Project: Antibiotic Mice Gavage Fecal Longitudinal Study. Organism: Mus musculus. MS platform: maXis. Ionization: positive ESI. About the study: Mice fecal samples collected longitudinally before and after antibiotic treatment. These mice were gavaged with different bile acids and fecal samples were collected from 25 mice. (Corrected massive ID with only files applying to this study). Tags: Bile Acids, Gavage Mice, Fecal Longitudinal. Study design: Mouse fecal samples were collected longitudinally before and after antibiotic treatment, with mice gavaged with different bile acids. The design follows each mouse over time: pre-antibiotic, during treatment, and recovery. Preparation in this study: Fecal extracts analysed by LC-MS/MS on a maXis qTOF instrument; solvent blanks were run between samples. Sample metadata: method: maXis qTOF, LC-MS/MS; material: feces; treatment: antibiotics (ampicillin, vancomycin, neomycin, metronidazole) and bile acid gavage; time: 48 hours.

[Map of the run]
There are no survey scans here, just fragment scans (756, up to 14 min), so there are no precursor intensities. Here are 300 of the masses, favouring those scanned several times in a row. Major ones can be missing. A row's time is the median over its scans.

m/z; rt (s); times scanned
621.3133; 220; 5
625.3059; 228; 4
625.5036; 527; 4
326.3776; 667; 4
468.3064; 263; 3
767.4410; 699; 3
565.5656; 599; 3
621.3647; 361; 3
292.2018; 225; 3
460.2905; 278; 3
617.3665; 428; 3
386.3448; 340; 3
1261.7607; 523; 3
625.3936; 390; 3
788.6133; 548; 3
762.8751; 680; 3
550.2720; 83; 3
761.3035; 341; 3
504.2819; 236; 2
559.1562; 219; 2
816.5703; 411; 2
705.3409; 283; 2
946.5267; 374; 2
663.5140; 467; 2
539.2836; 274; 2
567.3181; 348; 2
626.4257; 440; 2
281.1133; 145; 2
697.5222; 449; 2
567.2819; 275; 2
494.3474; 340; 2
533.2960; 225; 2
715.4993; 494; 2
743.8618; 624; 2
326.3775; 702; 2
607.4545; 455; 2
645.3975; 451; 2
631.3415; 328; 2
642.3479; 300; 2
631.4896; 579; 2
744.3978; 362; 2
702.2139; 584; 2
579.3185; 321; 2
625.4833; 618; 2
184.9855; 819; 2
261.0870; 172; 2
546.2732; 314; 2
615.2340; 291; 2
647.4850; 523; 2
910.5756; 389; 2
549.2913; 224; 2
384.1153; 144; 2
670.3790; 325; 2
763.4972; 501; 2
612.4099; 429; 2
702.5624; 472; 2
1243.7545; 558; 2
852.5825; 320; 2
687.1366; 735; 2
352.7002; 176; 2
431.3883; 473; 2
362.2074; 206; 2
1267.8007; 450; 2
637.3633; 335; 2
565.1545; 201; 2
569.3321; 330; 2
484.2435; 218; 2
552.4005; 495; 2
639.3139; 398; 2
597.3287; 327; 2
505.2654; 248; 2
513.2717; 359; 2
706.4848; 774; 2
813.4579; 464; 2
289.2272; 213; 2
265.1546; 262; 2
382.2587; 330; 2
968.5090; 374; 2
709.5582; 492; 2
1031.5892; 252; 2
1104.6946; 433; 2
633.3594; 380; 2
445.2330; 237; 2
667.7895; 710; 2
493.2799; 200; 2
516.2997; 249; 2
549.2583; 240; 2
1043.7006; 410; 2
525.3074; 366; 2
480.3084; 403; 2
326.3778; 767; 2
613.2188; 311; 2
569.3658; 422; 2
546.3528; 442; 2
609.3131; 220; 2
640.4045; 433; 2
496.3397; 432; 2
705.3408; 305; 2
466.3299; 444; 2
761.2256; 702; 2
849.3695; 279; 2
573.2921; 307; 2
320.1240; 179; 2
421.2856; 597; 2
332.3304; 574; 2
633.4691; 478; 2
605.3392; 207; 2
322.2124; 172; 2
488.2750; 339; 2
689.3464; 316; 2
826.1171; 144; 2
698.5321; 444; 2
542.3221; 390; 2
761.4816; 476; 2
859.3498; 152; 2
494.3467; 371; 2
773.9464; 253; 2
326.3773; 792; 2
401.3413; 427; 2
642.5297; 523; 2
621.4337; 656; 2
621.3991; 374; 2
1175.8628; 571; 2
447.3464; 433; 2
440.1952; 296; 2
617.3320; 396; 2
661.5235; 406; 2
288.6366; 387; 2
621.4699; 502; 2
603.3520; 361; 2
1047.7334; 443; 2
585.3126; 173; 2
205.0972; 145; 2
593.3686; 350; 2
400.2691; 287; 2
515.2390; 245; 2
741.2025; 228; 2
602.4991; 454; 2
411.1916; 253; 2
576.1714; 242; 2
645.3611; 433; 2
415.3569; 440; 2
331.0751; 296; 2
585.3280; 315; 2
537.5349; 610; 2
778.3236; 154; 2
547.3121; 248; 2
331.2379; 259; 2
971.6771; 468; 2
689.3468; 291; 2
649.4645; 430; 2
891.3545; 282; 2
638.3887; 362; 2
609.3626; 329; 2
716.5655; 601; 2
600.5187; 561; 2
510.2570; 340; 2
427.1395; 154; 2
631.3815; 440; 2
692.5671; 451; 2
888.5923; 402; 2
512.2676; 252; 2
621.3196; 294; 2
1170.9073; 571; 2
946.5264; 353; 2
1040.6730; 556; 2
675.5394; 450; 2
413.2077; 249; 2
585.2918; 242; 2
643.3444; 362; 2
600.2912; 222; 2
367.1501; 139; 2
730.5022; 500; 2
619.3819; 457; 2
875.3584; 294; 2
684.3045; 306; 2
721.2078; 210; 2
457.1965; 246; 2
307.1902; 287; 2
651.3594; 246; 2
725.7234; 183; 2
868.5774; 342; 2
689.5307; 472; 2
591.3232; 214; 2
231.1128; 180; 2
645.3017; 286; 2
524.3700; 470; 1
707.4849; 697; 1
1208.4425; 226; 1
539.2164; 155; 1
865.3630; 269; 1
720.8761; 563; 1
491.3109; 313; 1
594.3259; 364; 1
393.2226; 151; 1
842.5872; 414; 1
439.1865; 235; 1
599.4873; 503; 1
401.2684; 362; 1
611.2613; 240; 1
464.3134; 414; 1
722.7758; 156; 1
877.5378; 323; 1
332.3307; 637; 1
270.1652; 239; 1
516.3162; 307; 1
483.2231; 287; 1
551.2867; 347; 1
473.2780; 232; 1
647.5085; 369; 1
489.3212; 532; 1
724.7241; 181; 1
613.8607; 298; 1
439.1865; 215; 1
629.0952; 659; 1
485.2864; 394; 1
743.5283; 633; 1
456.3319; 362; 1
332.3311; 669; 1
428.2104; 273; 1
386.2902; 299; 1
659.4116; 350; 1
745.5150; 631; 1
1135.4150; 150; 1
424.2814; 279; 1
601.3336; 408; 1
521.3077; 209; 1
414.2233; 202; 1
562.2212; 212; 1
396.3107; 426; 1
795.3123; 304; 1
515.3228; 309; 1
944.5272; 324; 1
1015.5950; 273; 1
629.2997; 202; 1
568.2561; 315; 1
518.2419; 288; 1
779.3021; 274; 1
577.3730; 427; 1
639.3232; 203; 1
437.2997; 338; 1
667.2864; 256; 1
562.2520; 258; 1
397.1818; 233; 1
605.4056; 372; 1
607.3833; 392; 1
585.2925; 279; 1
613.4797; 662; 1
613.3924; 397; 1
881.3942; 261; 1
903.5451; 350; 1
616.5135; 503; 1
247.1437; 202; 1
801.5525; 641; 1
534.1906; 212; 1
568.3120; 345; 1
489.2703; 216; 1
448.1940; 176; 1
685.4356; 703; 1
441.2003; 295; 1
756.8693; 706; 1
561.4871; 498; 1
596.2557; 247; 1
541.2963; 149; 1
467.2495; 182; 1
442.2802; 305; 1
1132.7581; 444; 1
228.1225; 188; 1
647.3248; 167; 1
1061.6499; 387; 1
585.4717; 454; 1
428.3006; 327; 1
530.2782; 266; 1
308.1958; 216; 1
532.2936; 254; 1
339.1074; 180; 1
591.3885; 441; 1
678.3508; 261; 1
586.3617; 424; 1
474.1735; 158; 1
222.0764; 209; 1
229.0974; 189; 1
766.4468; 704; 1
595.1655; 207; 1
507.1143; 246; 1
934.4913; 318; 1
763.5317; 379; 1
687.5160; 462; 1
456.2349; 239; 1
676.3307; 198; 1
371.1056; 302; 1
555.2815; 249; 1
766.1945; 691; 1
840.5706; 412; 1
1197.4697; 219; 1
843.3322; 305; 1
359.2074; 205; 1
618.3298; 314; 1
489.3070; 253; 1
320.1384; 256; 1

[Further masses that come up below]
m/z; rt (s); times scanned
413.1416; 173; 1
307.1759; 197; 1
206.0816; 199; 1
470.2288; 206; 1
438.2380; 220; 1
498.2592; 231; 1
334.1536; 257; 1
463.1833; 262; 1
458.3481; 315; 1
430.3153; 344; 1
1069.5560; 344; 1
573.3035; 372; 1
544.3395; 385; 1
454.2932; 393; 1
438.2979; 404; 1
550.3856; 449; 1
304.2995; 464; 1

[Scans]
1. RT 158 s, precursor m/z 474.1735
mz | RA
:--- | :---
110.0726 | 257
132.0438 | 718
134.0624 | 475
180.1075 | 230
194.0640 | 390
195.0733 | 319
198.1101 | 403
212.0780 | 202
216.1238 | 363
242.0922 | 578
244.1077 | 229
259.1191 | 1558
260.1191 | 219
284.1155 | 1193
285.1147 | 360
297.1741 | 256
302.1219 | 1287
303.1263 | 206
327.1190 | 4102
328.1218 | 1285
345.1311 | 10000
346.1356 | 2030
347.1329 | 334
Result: Losses from the precursor: C5H7NO3 to 345.1311. [M+H]+ of C20H23N7O7, probably Folinic acid, Nc1nc(=O)c2c([nH]1)NCC(CNc1ccc(C(=O)NC(CCC(=O)O)C(=O)O)cc1)N2C=O. Class: Carboxylic acids and derivatives.
Possible structures for C20H23N7O7 [M+H]+ (probability): Folinic acid, Nc1nc(=O)c2c([nH]1)NCC(CNc1ccc(C(=O)NC(CCC(=O)O)C(=O)O)cc1)N2C=O (0.74); CN1C(=O)c2nc(N)nc(=O)n2CC1CNc1ccc(C(=O)NC(CCC(=O)O)C(=O)O)cc1 (0.05); 10-Formyltetrahydrofolate, Nc1nc2c(c(=O)[nH]1)NC(CN(C=O)c1ccc(C(=O)NC(CCC(=O)O)C(=O)O)cc1)CN2 (0.03); none of these (0.18)

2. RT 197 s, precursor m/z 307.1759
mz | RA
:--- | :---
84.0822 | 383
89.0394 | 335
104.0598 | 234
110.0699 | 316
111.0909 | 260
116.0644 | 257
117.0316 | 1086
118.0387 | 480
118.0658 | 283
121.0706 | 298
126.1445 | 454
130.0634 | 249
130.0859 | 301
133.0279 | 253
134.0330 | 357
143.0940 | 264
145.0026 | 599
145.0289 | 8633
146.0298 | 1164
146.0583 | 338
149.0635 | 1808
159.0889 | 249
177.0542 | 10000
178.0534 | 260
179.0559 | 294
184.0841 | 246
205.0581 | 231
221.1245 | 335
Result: [M+H]+ of C15H22N4O3, probably Feruloyl agmatine, COc1cc(C=CC(=O)NCCCCNC(=N)N)ccc1O. Class: Cinnamic acids and derivatives.
Possible structures for C15H22N4O3 [M+H]+ (probability): Feruloyl agmatine, COc1cc(C=CC(=O)NCCCCNC(=N)N)ccc1O (0.82); none of these (0.18)

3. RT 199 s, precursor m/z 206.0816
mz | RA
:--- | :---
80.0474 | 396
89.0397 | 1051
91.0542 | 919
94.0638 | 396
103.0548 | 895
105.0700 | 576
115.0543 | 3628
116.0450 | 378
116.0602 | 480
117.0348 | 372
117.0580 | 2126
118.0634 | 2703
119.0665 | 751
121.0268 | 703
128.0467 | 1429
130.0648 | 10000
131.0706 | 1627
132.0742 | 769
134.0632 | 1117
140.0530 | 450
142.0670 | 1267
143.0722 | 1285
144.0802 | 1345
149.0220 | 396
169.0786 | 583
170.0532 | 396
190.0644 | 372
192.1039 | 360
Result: Level 3: C11H11NO3 | [M+H]+ | Indolelactic acid or isomer | O=C(O)C(O)Cc1c[nH]c2ccccc12. (Indoles and derivatives)

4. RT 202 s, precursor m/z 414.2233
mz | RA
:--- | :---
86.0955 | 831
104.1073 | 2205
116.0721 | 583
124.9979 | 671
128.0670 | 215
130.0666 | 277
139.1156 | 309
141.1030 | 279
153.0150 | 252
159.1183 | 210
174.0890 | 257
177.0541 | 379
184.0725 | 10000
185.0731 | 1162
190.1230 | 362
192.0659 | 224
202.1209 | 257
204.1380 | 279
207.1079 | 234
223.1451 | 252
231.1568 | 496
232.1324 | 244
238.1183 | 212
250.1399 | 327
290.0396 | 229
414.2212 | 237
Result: A weak lead: LPC 9:0;O, C17H36NO8P, [M+H]+.

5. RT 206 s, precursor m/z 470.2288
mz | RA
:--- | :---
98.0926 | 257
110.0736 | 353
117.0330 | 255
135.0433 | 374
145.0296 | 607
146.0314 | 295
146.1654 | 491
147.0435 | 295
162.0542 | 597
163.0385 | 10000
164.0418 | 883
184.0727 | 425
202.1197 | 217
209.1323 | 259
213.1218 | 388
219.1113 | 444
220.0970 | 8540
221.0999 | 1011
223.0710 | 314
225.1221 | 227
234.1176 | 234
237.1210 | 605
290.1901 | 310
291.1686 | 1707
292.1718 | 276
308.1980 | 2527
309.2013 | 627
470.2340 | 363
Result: Fragment formulas: 220.0970 C12H14NO3+, 163.0385 C9H7O3+. C25H31N3O6, [M+H]+: Di-caffeoyl-spermidine or an isomer (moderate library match). O=C(C=Cc1ccc(O)c(O)c1)NCCCCNCCCNC(=O)C=Cc1ccc(O)c(O)c1

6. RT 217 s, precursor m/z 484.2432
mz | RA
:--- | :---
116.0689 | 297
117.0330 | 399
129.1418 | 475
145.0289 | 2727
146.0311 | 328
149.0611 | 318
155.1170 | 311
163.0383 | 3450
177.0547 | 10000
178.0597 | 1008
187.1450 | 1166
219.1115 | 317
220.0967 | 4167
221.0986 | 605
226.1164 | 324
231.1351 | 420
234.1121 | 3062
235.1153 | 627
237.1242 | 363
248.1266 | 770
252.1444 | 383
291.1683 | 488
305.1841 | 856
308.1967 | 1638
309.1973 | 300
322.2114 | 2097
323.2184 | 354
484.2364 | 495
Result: Assigned product ions: 220.0967 C12H14NO3+, 177.0547 C10H9O3+. Level 3: C26H33N3O6 | [M+H]+ | Caffeoyl,feruloyl-spermidine or isomer | COc1cc(C=CC(=O)NCCCCNCCCNC(=O)C=Cc2ccc(O)c(O)c2)ccc1O. Belongs to Cinnamic acids and derivatives.

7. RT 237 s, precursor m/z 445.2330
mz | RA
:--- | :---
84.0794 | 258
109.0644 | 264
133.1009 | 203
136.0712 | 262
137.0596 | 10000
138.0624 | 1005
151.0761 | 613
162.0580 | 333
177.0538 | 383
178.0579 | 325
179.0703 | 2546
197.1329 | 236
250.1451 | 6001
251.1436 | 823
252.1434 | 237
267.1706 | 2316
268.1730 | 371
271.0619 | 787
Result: Peaks explained: 179.0703 C10H11O3+, 137.0596 C8H9O2+. Tentatively JBIR-94, COc1cc(CCC(=O)NCCCCNC(=O)CCc2ccc(O)c(OC)c2)ccc1O (C24H32N2O6, [M+H]+). Class: Phenols.
Possible structures for C24H32N2O6 [M+H]+ (probability): JBIR-94, COc1cc(CCC(=O)NCCCCNC(=O)CCc2ccc(O)c(OC)c2)ccc1O (0.59); COc1ccc(CCC(=O)NCCCCNC(=O)CCc2ccc(OC)c(O)c2)cc1O (in silico) (0.03); none of these (0.38)

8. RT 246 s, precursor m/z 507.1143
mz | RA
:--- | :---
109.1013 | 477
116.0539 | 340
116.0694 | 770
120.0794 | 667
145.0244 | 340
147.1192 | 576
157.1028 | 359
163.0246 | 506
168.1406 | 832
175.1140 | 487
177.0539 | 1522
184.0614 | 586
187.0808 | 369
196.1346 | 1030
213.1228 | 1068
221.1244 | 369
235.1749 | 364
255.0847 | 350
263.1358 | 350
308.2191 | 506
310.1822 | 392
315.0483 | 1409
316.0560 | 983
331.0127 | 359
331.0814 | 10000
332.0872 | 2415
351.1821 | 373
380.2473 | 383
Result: Losses from the precursor: C6H8O6 to 331.0814. [M+H]+ of C23H22O13; a weak lead is 7-GlcA tricin, COc1cc(-c2cc(=O)c3c(O)cc(OC4OC(C(=O)O)C(O)C(O)C4O)cc3o2)cc(OC)c1O or something close to it. Class: Flavonoids.

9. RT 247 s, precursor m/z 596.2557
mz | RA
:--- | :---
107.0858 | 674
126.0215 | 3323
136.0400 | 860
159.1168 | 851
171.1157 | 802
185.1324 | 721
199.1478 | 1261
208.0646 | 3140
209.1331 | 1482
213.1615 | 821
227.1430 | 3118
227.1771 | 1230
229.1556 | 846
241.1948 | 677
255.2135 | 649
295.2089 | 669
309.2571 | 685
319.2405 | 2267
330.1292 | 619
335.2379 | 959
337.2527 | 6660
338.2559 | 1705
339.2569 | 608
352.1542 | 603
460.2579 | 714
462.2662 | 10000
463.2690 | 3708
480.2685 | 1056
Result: Fragment formulas: 337.2527 C24H33O+, 126.0215 C2H8NO3S+. [M+H]+ of C26H45NO10S2; a weak lead is 3-Sulfocholyltaurine, CC(CCC(=O)NCCS(=O)(=O)O)C1CCC2C3C(O)CC4CC(OS(=O)(=O)O)CCC4(C)C3CC(O)C12C or something close to it. Class: Steroids and steroid derivatives.
Possible structures for C26H45NO10S2 [M+H]+ (probability): 3-Sulfocholyltaurine, CC(CCC(=O)NCCS(=O)(=O)O)C1CCC2C3C(O)CC4CC(OS(=O)(=O)O)CCC4(C)C3CC(O)C12C (0.40); CC(CCC(=O)NCCS(=O)(=O)O)C1CCC2C3C(OS(=O)(=O)O)CC4CC(O)CCC4(C)C3CC(O)C12C (0.13); CC(CCC(=O)NCCS(=O)(=O)O)C1CCC2C3C(OS(=O)(=O)O)C(O)C4CC(O)CCC4(C)C3CCC12C (0.06); none of these (0.41)

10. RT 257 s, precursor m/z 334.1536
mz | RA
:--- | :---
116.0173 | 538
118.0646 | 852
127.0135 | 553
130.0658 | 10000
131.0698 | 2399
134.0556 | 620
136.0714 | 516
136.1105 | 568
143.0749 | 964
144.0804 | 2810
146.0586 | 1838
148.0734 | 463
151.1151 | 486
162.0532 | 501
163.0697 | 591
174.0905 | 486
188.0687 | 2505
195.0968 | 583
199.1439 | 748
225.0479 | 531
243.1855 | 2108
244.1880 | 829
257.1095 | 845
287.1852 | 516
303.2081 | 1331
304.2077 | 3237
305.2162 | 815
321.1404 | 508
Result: Assigned product ions: 174.0905 C11H12NO+, 144.0804 C10H10N+, 130.0658 C9H8N+, 118.0646 C8H8N+. [M+H]+ of C20H19N3O2; a weak lead is O=C(O)C(Cc1c[nH]c2ccccc12)NCc1c[nH]c2ccccc12 or something close to it.

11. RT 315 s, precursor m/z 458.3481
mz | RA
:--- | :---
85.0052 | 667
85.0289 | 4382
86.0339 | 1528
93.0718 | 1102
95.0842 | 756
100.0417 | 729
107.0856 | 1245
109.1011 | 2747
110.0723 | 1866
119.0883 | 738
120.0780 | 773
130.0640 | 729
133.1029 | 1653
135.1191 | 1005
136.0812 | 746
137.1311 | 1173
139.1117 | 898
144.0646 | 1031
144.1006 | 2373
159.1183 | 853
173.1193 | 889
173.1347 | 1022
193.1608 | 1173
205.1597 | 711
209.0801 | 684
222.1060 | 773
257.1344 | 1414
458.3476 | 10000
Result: Fragments: 144.0646 C6H10NO3+, 109.1011 C8H13+, 107.0856 C8H11+, 85.0289 C4H5O2+. Level 3: CAR 18:1;O2 | C25H47NO6 | [M+H]+.

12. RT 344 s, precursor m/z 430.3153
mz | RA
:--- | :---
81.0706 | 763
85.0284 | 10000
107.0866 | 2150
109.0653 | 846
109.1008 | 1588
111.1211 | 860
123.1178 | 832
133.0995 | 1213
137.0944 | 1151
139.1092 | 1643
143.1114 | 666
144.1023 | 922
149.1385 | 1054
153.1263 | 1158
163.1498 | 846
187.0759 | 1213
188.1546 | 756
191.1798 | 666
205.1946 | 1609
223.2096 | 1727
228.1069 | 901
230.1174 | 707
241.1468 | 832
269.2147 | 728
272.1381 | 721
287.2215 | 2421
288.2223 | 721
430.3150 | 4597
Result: [M+H]+ of CAR 16:1;O2, C23H43NO6 (rule-based lipid annotation). The places of the oxygens and of any double bond are not determined.

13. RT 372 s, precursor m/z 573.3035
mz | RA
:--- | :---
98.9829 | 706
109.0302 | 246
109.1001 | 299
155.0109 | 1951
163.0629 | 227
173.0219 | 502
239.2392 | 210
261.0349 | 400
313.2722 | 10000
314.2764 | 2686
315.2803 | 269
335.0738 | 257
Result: Likely the lipid LPI 16:0 (C25H49O12P, [M+H]+).

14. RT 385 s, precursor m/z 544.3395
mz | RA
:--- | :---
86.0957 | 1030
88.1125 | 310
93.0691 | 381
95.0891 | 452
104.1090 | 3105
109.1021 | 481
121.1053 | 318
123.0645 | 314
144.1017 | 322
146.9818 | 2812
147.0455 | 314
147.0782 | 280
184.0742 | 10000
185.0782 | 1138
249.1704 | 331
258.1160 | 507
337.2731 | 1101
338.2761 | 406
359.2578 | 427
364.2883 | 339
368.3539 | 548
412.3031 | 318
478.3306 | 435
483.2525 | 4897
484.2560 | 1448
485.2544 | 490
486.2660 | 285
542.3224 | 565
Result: Likely the lipid LPC 20:4 (C28H50NO7P, [M+H]+).

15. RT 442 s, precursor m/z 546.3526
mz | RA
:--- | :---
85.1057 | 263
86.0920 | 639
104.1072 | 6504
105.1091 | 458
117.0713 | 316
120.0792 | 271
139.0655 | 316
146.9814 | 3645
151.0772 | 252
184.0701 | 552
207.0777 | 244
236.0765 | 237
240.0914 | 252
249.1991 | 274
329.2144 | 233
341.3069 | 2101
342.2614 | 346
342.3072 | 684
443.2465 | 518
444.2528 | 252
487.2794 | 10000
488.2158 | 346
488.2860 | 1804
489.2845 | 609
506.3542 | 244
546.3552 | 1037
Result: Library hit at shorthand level: LPC 18:0 | C26H54NO7P | [M+Na]+. The spectrum gives chain length, not branching or attachment site. Class: lysophosphatidylcholine.

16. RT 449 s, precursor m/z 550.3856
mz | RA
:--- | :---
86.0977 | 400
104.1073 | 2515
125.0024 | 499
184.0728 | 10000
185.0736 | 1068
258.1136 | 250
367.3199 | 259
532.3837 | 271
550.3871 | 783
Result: [M+H]+ of LPC 20:1, C28H56NO7P (rule-based lipid annotation).

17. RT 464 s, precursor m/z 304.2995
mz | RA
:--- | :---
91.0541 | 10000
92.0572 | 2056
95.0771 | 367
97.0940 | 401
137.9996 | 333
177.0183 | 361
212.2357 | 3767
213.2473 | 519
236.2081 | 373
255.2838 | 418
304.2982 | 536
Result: [M]+ of C21H38N; probably Benzododecinium, CCCCCCCCCCCC[N+](C)(C)Cc1ccccc1 or a near isomer. Class: Benzene and substituted derivatives. A better scan would help confirm this.

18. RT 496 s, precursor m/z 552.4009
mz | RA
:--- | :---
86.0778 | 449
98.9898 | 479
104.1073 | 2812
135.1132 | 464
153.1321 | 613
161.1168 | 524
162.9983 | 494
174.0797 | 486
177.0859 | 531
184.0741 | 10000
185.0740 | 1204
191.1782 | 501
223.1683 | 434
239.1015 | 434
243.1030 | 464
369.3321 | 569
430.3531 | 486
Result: lysophosphatidylcholine; LPC 20:0; C28H58NO7P; [M+H]+. The spectrum gives chain length, not branching or attachment site.

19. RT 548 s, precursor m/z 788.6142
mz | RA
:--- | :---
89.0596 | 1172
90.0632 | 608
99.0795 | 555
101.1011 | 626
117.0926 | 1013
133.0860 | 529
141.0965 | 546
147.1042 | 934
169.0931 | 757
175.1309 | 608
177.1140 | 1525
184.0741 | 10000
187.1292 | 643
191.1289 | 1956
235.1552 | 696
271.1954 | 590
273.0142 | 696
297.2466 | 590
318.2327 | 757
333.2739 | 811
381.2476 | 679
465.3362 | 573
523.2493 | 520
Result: Lipid: PC 36:1 (C44H86NO8P, [M+H]+).

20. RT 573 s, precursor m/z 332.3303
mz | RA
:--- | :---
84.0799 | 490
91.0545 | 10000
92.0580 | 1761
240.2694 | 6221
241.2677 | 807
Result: Benzyl-dimethyl-tetradecylammonium, CCCCCCCCCCCCCC[N+](C)(C)Cc1ccccc1 or a close isomer (C23H42N, [M]+). Class: Benzene and substituted derivatives.

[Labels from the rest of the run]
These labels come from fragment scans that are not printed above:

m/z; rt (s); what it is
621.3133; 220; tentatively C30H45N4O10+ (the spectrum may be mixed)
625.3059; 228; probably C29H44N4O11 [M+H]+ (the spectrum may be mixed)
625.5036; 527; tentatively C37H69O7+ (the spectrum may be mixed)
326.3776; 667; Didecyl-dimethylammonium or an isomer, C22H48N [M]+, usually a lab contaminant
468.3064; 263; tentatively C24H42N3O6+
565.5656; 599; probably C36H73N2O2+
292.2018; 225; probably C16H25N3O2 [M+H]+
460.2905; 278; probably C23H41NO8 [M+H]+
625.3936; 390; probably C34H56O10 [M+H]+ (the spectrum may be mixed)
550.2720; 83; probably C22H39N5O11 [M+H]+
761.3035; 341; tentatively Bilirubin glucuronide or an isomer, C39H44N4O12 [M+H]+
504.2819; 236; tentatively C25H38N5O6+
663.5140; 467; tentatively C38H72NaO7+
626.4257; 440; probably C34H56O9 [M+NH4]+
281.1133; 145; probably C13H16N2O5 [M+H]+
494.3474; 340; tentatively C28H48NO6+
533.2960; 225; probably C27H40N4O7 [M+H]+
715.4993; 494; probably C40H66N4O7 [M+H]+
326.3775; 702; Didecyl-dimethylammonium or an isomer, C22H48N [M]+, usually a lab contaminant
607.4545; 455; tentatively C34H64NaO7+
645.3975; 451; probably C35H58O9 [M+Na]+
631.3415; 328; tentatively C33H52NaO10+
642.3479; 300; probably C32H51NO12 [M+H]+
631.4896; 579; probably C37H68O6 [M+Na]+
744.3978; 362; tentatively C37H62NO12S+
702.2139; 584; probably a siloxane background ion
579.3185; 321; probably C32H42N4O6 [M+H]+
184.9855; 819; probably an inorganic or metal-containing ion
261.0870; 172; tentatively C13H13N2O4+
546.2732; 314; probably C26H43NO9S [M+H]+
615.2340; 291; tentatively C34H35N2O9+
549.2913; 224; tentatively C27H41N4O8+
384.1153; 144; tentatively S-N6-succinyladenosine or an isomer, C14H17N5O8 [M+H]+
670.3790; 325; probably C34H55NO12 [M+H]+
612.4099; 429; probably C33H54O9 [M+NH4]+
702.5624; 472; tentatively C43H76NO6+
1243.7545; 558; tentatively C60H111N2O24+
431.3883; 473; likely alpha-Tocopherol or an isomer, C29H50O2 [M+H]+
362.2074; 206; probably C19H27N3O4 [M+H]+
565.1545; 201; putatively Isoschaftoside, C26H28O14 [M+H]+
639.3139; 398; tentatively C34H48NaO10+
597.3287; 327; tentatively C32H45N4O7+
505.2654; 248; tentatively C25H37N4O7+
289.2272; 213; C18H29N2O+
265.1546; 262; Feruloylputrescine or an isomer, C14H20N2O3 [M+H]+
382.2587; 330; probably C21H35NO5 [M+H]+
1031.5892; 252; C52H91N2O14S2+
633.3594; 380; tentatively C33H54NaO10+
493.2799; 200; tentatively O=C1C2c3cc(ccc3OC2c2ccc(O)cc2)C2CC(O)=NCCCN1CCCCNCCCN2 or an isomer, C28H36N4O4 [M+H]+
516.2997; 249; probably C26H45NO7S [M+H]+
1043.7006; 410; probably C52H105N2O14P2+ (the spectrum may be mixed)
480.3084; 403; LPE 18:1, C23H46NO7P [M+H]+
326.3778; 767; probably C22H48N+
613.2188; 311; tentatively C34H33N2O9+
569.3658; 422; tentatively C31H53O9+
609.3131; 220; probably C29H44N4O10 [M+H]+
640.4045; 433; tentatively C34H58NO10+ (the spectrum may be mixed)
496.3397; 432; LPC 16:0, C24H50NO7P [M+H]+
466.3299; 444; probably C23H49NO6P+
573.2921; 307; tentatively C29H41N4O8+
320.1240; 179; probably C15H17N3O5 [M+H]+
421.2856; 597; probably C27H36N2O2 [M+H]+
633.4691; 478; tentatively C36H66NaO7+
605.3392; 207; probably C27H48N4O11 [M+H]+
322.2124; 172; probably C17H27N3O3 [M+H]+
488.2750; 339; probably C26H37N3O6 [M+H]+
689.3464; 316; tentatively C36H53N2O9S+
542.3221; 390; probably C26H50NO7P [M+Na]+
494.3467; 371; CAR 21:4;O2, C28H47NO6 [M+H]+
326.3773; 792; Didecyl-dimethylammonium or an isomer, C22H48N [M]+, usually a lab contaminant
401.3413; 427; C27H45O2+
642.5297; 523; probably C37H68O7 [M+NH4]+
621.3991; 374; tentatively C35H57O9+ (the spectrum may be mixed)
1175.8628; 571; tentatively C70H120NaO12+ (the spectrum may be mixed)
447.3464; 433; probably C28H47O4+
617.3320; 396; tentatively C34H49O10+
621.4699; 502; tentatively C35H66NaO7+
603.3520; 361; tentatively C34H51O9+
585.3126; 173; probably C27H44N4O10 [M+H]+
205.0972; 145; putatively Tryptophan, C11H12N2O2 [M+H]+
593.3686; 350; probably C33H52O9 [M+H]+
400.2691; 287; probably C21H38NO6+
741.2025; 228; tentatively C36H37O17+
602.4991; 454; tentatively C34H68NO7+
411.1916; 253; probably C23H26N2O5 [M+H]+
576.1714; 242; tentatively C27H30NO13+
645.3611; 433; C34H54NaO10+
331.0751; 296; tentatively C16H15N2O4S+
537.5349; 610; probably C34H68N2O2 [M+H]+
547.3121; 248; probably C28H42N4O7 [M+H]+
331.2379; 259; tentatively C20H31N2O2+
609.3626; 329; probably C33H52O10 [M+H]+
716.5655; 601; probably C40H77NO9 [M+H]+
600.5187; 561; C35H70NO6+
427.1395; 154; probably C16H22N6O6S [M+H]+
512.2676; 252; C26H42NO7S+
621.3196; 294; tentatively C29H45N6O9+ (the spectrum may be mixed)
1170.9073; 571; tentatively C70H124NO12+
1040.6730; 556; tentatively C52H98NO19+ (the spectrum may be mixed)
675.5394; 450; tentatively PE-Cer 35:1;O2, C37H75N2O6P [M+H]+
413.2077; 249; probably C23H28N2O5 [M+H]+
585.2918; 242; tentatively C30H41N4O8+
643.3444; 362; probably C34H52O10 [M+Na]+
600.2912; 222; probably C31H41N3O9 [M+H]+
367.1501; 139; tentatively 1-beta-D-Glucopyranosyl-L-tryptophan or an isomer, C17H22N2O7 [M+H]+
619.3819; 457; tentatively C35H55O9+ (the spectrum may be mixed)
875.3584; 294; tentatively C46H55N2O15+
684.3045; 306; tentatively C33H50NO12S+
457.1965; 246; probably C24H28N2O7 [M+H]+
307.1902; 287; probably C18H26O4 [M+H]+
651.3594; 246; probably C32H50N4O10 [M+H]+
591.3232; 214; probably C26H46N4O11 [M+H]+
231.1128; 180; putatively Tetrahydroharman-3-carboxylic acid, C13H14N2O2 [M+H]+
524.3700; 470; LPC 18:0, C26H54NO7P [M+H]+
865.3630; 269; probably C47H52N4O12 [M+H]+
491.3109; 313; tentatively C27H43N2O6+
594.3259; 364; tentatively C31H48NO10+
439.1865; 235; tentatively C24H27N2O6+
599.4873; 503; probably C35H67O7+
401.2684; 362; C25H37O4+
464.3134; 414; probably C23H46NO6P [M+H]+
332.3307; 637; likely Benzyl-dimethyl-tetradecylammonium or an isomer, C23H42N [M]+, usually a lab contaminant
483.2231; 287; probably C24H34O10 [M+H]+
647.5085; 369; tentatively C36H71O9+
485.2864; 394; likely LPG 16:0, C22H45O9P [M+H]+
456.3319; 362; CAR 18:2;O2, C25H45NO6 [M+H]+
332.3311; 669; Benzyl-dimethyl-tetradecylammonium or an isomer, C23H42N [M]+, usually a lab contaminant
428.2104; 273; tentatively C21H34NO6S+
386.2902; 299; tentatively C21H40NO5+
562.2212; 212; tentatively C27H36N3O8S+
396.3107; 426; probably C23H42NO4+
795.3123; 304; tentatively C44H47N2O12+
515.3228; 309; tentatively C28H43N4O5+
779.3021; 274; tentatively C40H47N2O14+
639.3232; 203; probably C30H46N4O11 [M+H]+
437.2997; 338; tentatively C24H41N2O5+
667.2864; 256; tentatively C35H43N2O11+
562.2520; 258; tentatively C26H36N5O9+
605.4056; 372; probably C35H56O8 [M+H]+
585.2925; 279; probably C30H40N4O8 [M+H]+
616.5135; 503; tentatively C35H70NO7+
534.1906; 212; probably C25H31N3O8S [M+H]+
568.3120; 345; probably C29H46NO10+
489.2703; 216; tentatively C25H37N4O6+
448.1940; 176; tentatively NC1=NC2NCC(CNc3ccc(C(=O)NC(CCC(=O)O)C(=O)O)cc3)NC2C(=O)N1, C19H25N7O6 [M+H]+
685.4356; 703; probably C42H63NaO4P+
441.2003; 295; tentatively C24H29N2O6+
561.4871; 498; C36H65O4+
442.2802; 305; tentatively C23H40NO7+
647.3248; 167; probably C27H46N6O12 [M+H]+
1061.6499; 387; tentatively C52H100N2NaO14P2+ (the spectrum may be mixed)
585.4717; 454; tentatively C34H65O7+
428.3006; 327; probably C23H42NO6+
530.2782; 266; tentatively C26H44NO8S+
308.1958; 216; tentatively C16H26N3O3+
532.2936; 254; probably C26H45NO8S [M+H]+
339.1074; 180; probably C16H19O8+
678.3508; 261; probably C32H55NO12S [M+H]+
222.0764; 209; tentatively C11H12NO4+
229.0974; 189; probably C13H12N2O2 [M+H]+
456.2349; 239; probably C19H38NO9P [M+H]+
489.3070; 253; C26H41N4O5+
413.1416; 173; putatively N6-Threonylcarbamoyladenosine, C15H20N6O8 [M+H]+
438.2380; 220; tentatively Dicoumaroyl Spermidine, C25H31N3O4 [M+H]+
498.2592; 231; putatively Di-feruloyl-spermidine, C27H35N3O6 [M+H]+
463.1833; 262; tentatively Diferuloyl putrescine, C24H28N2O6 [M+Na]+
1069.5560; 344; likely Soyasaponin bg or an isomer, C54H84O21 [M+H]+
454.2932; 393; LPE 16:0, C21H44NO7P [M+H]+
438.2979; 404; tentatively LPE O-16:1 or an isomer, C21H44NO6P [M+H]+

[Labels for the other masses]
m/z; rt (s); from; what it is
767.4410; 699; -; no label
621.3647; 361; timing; probably [M+H]+ of the molecule that gives 643.3444 (C34H52O10)
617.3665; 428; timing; probably [M+Na]+ of the molecule that gives 612.4099 (C33H54O9)
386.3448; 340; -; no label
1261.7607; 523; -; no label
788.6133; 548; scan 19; PC 36:1, C44H86NO8P [M+H]+
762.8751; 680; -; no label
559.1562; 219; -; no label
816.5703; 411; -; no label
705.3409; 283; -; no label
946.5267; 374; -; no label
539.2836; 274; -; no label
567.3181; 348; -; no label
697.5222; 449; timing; probably [M+Na]+ of the molecule that gives 675.5394 (tentatively PE-Cer 35:1;O2)
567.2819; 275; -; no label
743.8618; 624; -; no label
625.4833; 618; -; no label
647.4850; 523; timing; probably [M+Na]+ of the molecule that gives 642.5297 (C37H68O7)
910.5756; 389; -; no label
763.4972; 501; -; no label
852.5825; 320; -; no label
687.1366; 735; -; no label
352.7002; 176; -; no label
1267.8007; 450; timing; probably [2M+Na]+ of the molecule that gives 645.3975 (C35H58O9)
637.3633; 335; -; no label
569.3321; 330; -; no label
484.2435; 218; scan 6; tentatively Caffeoyl,feruloyl-spermidine or an isomer, C26H33N3O6 [M+H]+
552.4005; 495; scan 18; LPC 20:0, C28H58NO7P [M+H]+
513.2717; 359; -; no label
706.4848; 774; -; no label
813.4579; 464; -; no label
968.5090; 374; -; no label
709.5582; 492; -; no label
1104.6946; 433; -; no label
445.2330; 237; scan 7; tentatively JBIR-94, C24H32N2O6 [M+H]+
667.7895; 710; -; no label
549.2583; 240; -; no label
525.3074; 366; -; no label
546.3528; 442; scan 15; putatively LPC 18:0, C26H54NO7P [M+Na]+
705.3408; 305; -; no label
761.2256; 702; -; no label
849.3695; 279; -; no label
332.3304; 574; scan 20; Benzyl-dimethyl-tetradecylammonium or an isomer, C23H42N [M]+, usually a lab contaminant
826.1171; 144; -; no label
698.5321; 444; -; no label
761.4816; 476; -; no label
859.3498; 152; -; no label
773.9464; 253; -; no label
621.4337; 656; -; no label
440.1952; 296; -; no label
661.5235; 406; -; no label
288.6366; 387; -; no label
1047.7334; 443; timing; probably [2M+H]+ of the molecule that gives 546.3528 (putatively LPC 18:0)
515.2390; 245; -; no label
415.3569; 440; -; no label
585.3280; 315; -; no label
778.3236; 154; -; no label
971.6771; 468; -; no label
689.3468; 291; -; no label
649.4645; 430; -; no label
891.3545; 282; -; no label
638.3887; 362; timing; probably [M+NH4]+ of the molecule that gives 643.3444 (C34H52O10)
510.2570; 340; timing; probably [M+Na]+ of the molecule that gives 488.2750 (C26H37N3O6)
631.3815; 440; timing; probably [M+Na]+ of the molecule that gives 626.4257 (C34H56O9)
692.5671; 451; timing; probably [M+NH4]+ of the molecule that gives 675.5394 (tentatively PE-Cer 35:1;O2)
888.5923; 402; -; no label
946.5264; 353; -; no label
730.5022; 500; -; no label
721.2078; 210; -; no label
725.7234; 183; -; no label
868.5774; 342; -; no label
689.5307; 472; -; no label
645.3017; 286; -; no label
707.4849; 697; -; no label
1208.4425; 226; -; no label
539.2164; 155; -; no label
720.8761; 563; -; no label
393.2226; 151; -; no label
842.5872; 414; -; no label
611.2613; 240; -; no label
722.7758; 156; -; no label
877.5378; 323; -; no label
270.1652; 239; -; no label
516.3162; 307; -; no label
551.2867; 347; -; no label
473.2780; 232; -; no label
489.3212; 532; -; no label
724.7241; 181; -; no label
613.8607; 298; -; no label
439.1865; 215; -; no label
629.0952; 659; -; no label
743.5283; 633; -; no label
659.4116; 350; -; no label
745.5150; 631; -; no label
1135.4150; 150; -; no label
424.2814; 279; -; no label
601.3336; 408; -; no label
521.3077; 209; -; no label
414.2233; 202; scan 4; tentatively LPC 9:0;O, C17H36NO8P [M+H]+
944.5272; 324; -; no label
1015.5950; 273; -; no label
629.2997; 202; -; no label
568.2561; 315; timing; probably [M+Na]+ of the molecule that gives 546.2732 (C26H43NO9S)
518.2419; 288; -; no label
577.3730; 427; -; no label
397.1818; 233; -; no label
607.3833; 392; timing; probably [M+H-H2O]+ of the molecule that gives 625.3936 (C34H56O10)
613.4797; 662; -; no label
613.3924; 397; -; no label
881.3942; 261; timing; probably [2M+H]+ of the molecule that gives 463.1833 (tentatively Diferuloyl putrescine)
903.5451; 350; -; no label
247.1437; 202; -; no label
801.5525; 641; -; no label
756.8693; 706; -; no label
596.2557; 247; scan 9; tentatively 3-Sulfocholyltaurine or an isomer, C26H45NO10S2 [M+H]+
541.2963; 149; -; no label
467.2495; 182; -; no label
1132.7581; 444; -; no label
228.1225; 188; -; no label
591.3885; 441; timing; probably [M+H-H2O]+ of the molecule that gives 626.4257 (C34H56O9)
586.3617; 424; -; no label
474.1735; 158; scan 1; likely Folinic acid, C20H23N7O7 [M+H]+
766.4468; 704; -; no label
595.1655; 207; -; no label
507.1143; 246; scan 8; tentatively 7-GlcA tricin or an isomer, C23H22O13 [M+H]+
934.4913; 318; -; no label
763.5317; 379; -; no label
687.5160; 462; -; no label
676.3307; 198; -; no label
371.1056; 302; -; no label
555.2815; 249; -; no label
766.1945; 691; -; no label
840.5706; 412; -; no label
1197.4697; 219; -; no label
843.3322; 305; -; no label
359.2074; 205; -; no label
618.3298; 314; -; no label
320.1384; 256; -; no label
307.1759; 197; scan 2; likely Feruloyl agmatine, C15H22N4O3 [M+H]+
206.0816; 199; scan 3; tentatively Indolelactic acid or an isomer, C11H11NO3 [M+H]+
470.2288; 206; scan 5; tentatively Di-caffeoyl-spermidine or an isomer, C25H31N3O6 [M+H]+
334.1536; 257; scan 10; tentatively O=C(O)C(Cc1c[nH]c2ccccc12)NCc1c[nH]c2ccccc12 or an isomer, C20H19N3O2 [M+H]+
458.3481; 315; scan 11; CAR 18:1;O2, C25H47NO6 [M+H]+
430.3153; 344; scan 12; CAR 16:1;O2, C23H43NO6 [M+H]+
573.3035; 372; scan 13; likely LPI 16:0, C25H49O12P [M+H]+
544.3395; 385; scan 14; likely LPC 20:4, C28H50NO7P [M+H]+
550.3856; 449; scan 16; LPC 20:1, C28H56NO7P [M+H]+
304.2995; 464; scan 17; likely Benzododecinium or an isomer, C21H38N [M]+, usually a lab contaminant

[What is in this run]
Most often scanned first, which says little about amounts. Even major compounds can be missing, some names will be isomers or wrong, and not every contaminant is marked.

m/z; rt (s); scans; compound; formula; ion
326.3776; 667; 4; Didecyl-dimethylammonium or an isomer, usually a lab contaminant; C22H48N; [M]+
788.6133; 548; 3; PC 36:1; C44H86NO8P; [M+H]+
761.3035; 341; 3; tentatively Bilirubin glucuronide or an isomer; C39H44N4O12; [M+H]+
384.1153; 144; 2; tentatively S-N6-succinyladenosine or an isomer; C14H17N5O8; [M+H]+
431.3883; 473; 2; likely alpha-Tocopherol or an isomer; C29H50O2; [M+H]+
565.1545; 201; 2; putatively Isoschaftoside; C26H28O14; [M+H]+
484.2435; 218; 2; tentatively Caffeoyl,feruloyl-spermidine or an isomer; C26H33N3O6; [M+H]+
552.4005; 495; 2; LPC 20:0; C28H58NO7P; [M+H]+
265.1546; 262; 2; Feruloylputrescine or an isomer; C14H20N2O3; [M+H]+
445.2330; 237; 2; tentatively JBIR-94; C24H32N2O6; [M+H]+
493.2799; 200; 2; tentatively O=C1C2c3cc(ccc3OC2c2ccc(O)cc2)C2CC(O)=NCCCN1CCCCNCCCN2 or an isomer; C28H36N4O4; [M+H]+
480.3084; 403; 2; LPE 18:1; C23H46NO7P; [M+H]+
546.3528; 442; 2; putatively LPC 18:0; C26H54NO7P; [M+Na]+
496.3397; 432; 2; LPC 16:0; C24H50NO7P; [M+H]+
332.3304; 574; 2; Benzyl-dimethyl-tetradecylammonium or an isomer, usually a lab contaminant; C23H42N; [M]+
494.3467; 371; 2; CAR 21:4;O2; C28H47NO6; [M+H]+
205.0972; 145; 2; putatively Tryptophan; C11H12N2O2; [M+H]+
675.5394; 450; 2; tentatively PE-Cer 35:1;O2; C37H75N2O6P; [M+H]+
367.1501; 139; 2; tentatively 1-beta-D-Glucopyranosyl-L-tryptophan or an isomer; C17H22N2O7; [M+H]+
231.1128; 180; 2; putatively Tetrahydroharman-3-carboxylic acid; C13H14N2O2; [M+H]+
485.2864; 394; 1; likely LPG 16:0; C22H45O9P; [M+H]+
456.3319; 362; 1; CAR 18:2;O2; C25H45NO6; [M+H]+
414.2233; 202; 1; tentatively LPC 9:0;O; C17H36NO8P; [M+H]+
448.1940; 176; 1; tentatively NC1=NC2NCC(CNc3ccc(C(=O)NC(CCC(=O)O)C(=O)O)cc3)NC2C(=O)N1; C19H25N7O6; [M+H]+
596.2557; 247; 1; tentatively 3-Sulfocholyltaurine or an isomer; C26H45NO10S2; [M+H]+
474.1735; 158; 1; likely Folinic acid; C20H23N7O7; [M+H]+
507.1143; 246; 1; tentatively 7-GlcA tricin or an isomer; C23H22O13; [M+H]+
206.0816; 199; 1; tentatively Indolelactic acid or an isomer; C11H11NO3; [M+H]+
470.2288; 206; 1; tentatively Di-caffeoyl-spermidine or an isomer; C25H31N3O6; [M+H]+
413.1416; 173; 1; putatively N6-Threonylcarbamoyladenosine; C15H20N6O8; [M+H]+
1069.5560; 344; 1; likely Soyasaponin bg or an isomer; C54H84O21; [M+H]+
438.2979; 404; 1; tentatively LPE O-16:1 or an isomer; C21H44NO6P; [M+H]+
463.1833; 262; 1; tentatively Diferuloyl putrescine; C24H28N2O6; [M+Na]+
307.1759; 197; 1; likely Feruloyl agmatine; C15H22N4O3; [M+H]+
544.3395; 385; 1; likely LPC 20:4; C28H50NO7P; [M+H]+
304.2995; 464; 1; likely Benzododecinium or an isomer, usually a lab contaminant; C21H38N; [M]+
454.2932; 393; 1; LPE 16:0; C21H44NO7P; [M+H]+
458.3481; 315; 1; CAR 18:1;O2; C25H47NO6; [M+H]+
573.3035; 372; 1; likely LPI 16:0; C25H49O12P; [M+H]+
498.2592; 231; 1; putatively Di-feruloyl-spermidine; C27H35N3O6; [M+H]+
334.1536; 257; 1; tentatively O=C(O)C(Cc1c[nH]c2ccccc12)NCc1c[nH]c2ccccc12 or an isomer; C20H19N3O2; [M+H]+
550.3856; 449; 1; LPC 20:1; C28H56NO7P; [M+H]+
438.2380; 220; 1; tentatively Dicoumaroyl Spermidine; C25H31N3O4; [M+H]+
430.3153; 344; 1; CAR 16:1;O2; C23H43NO6; [M+H]+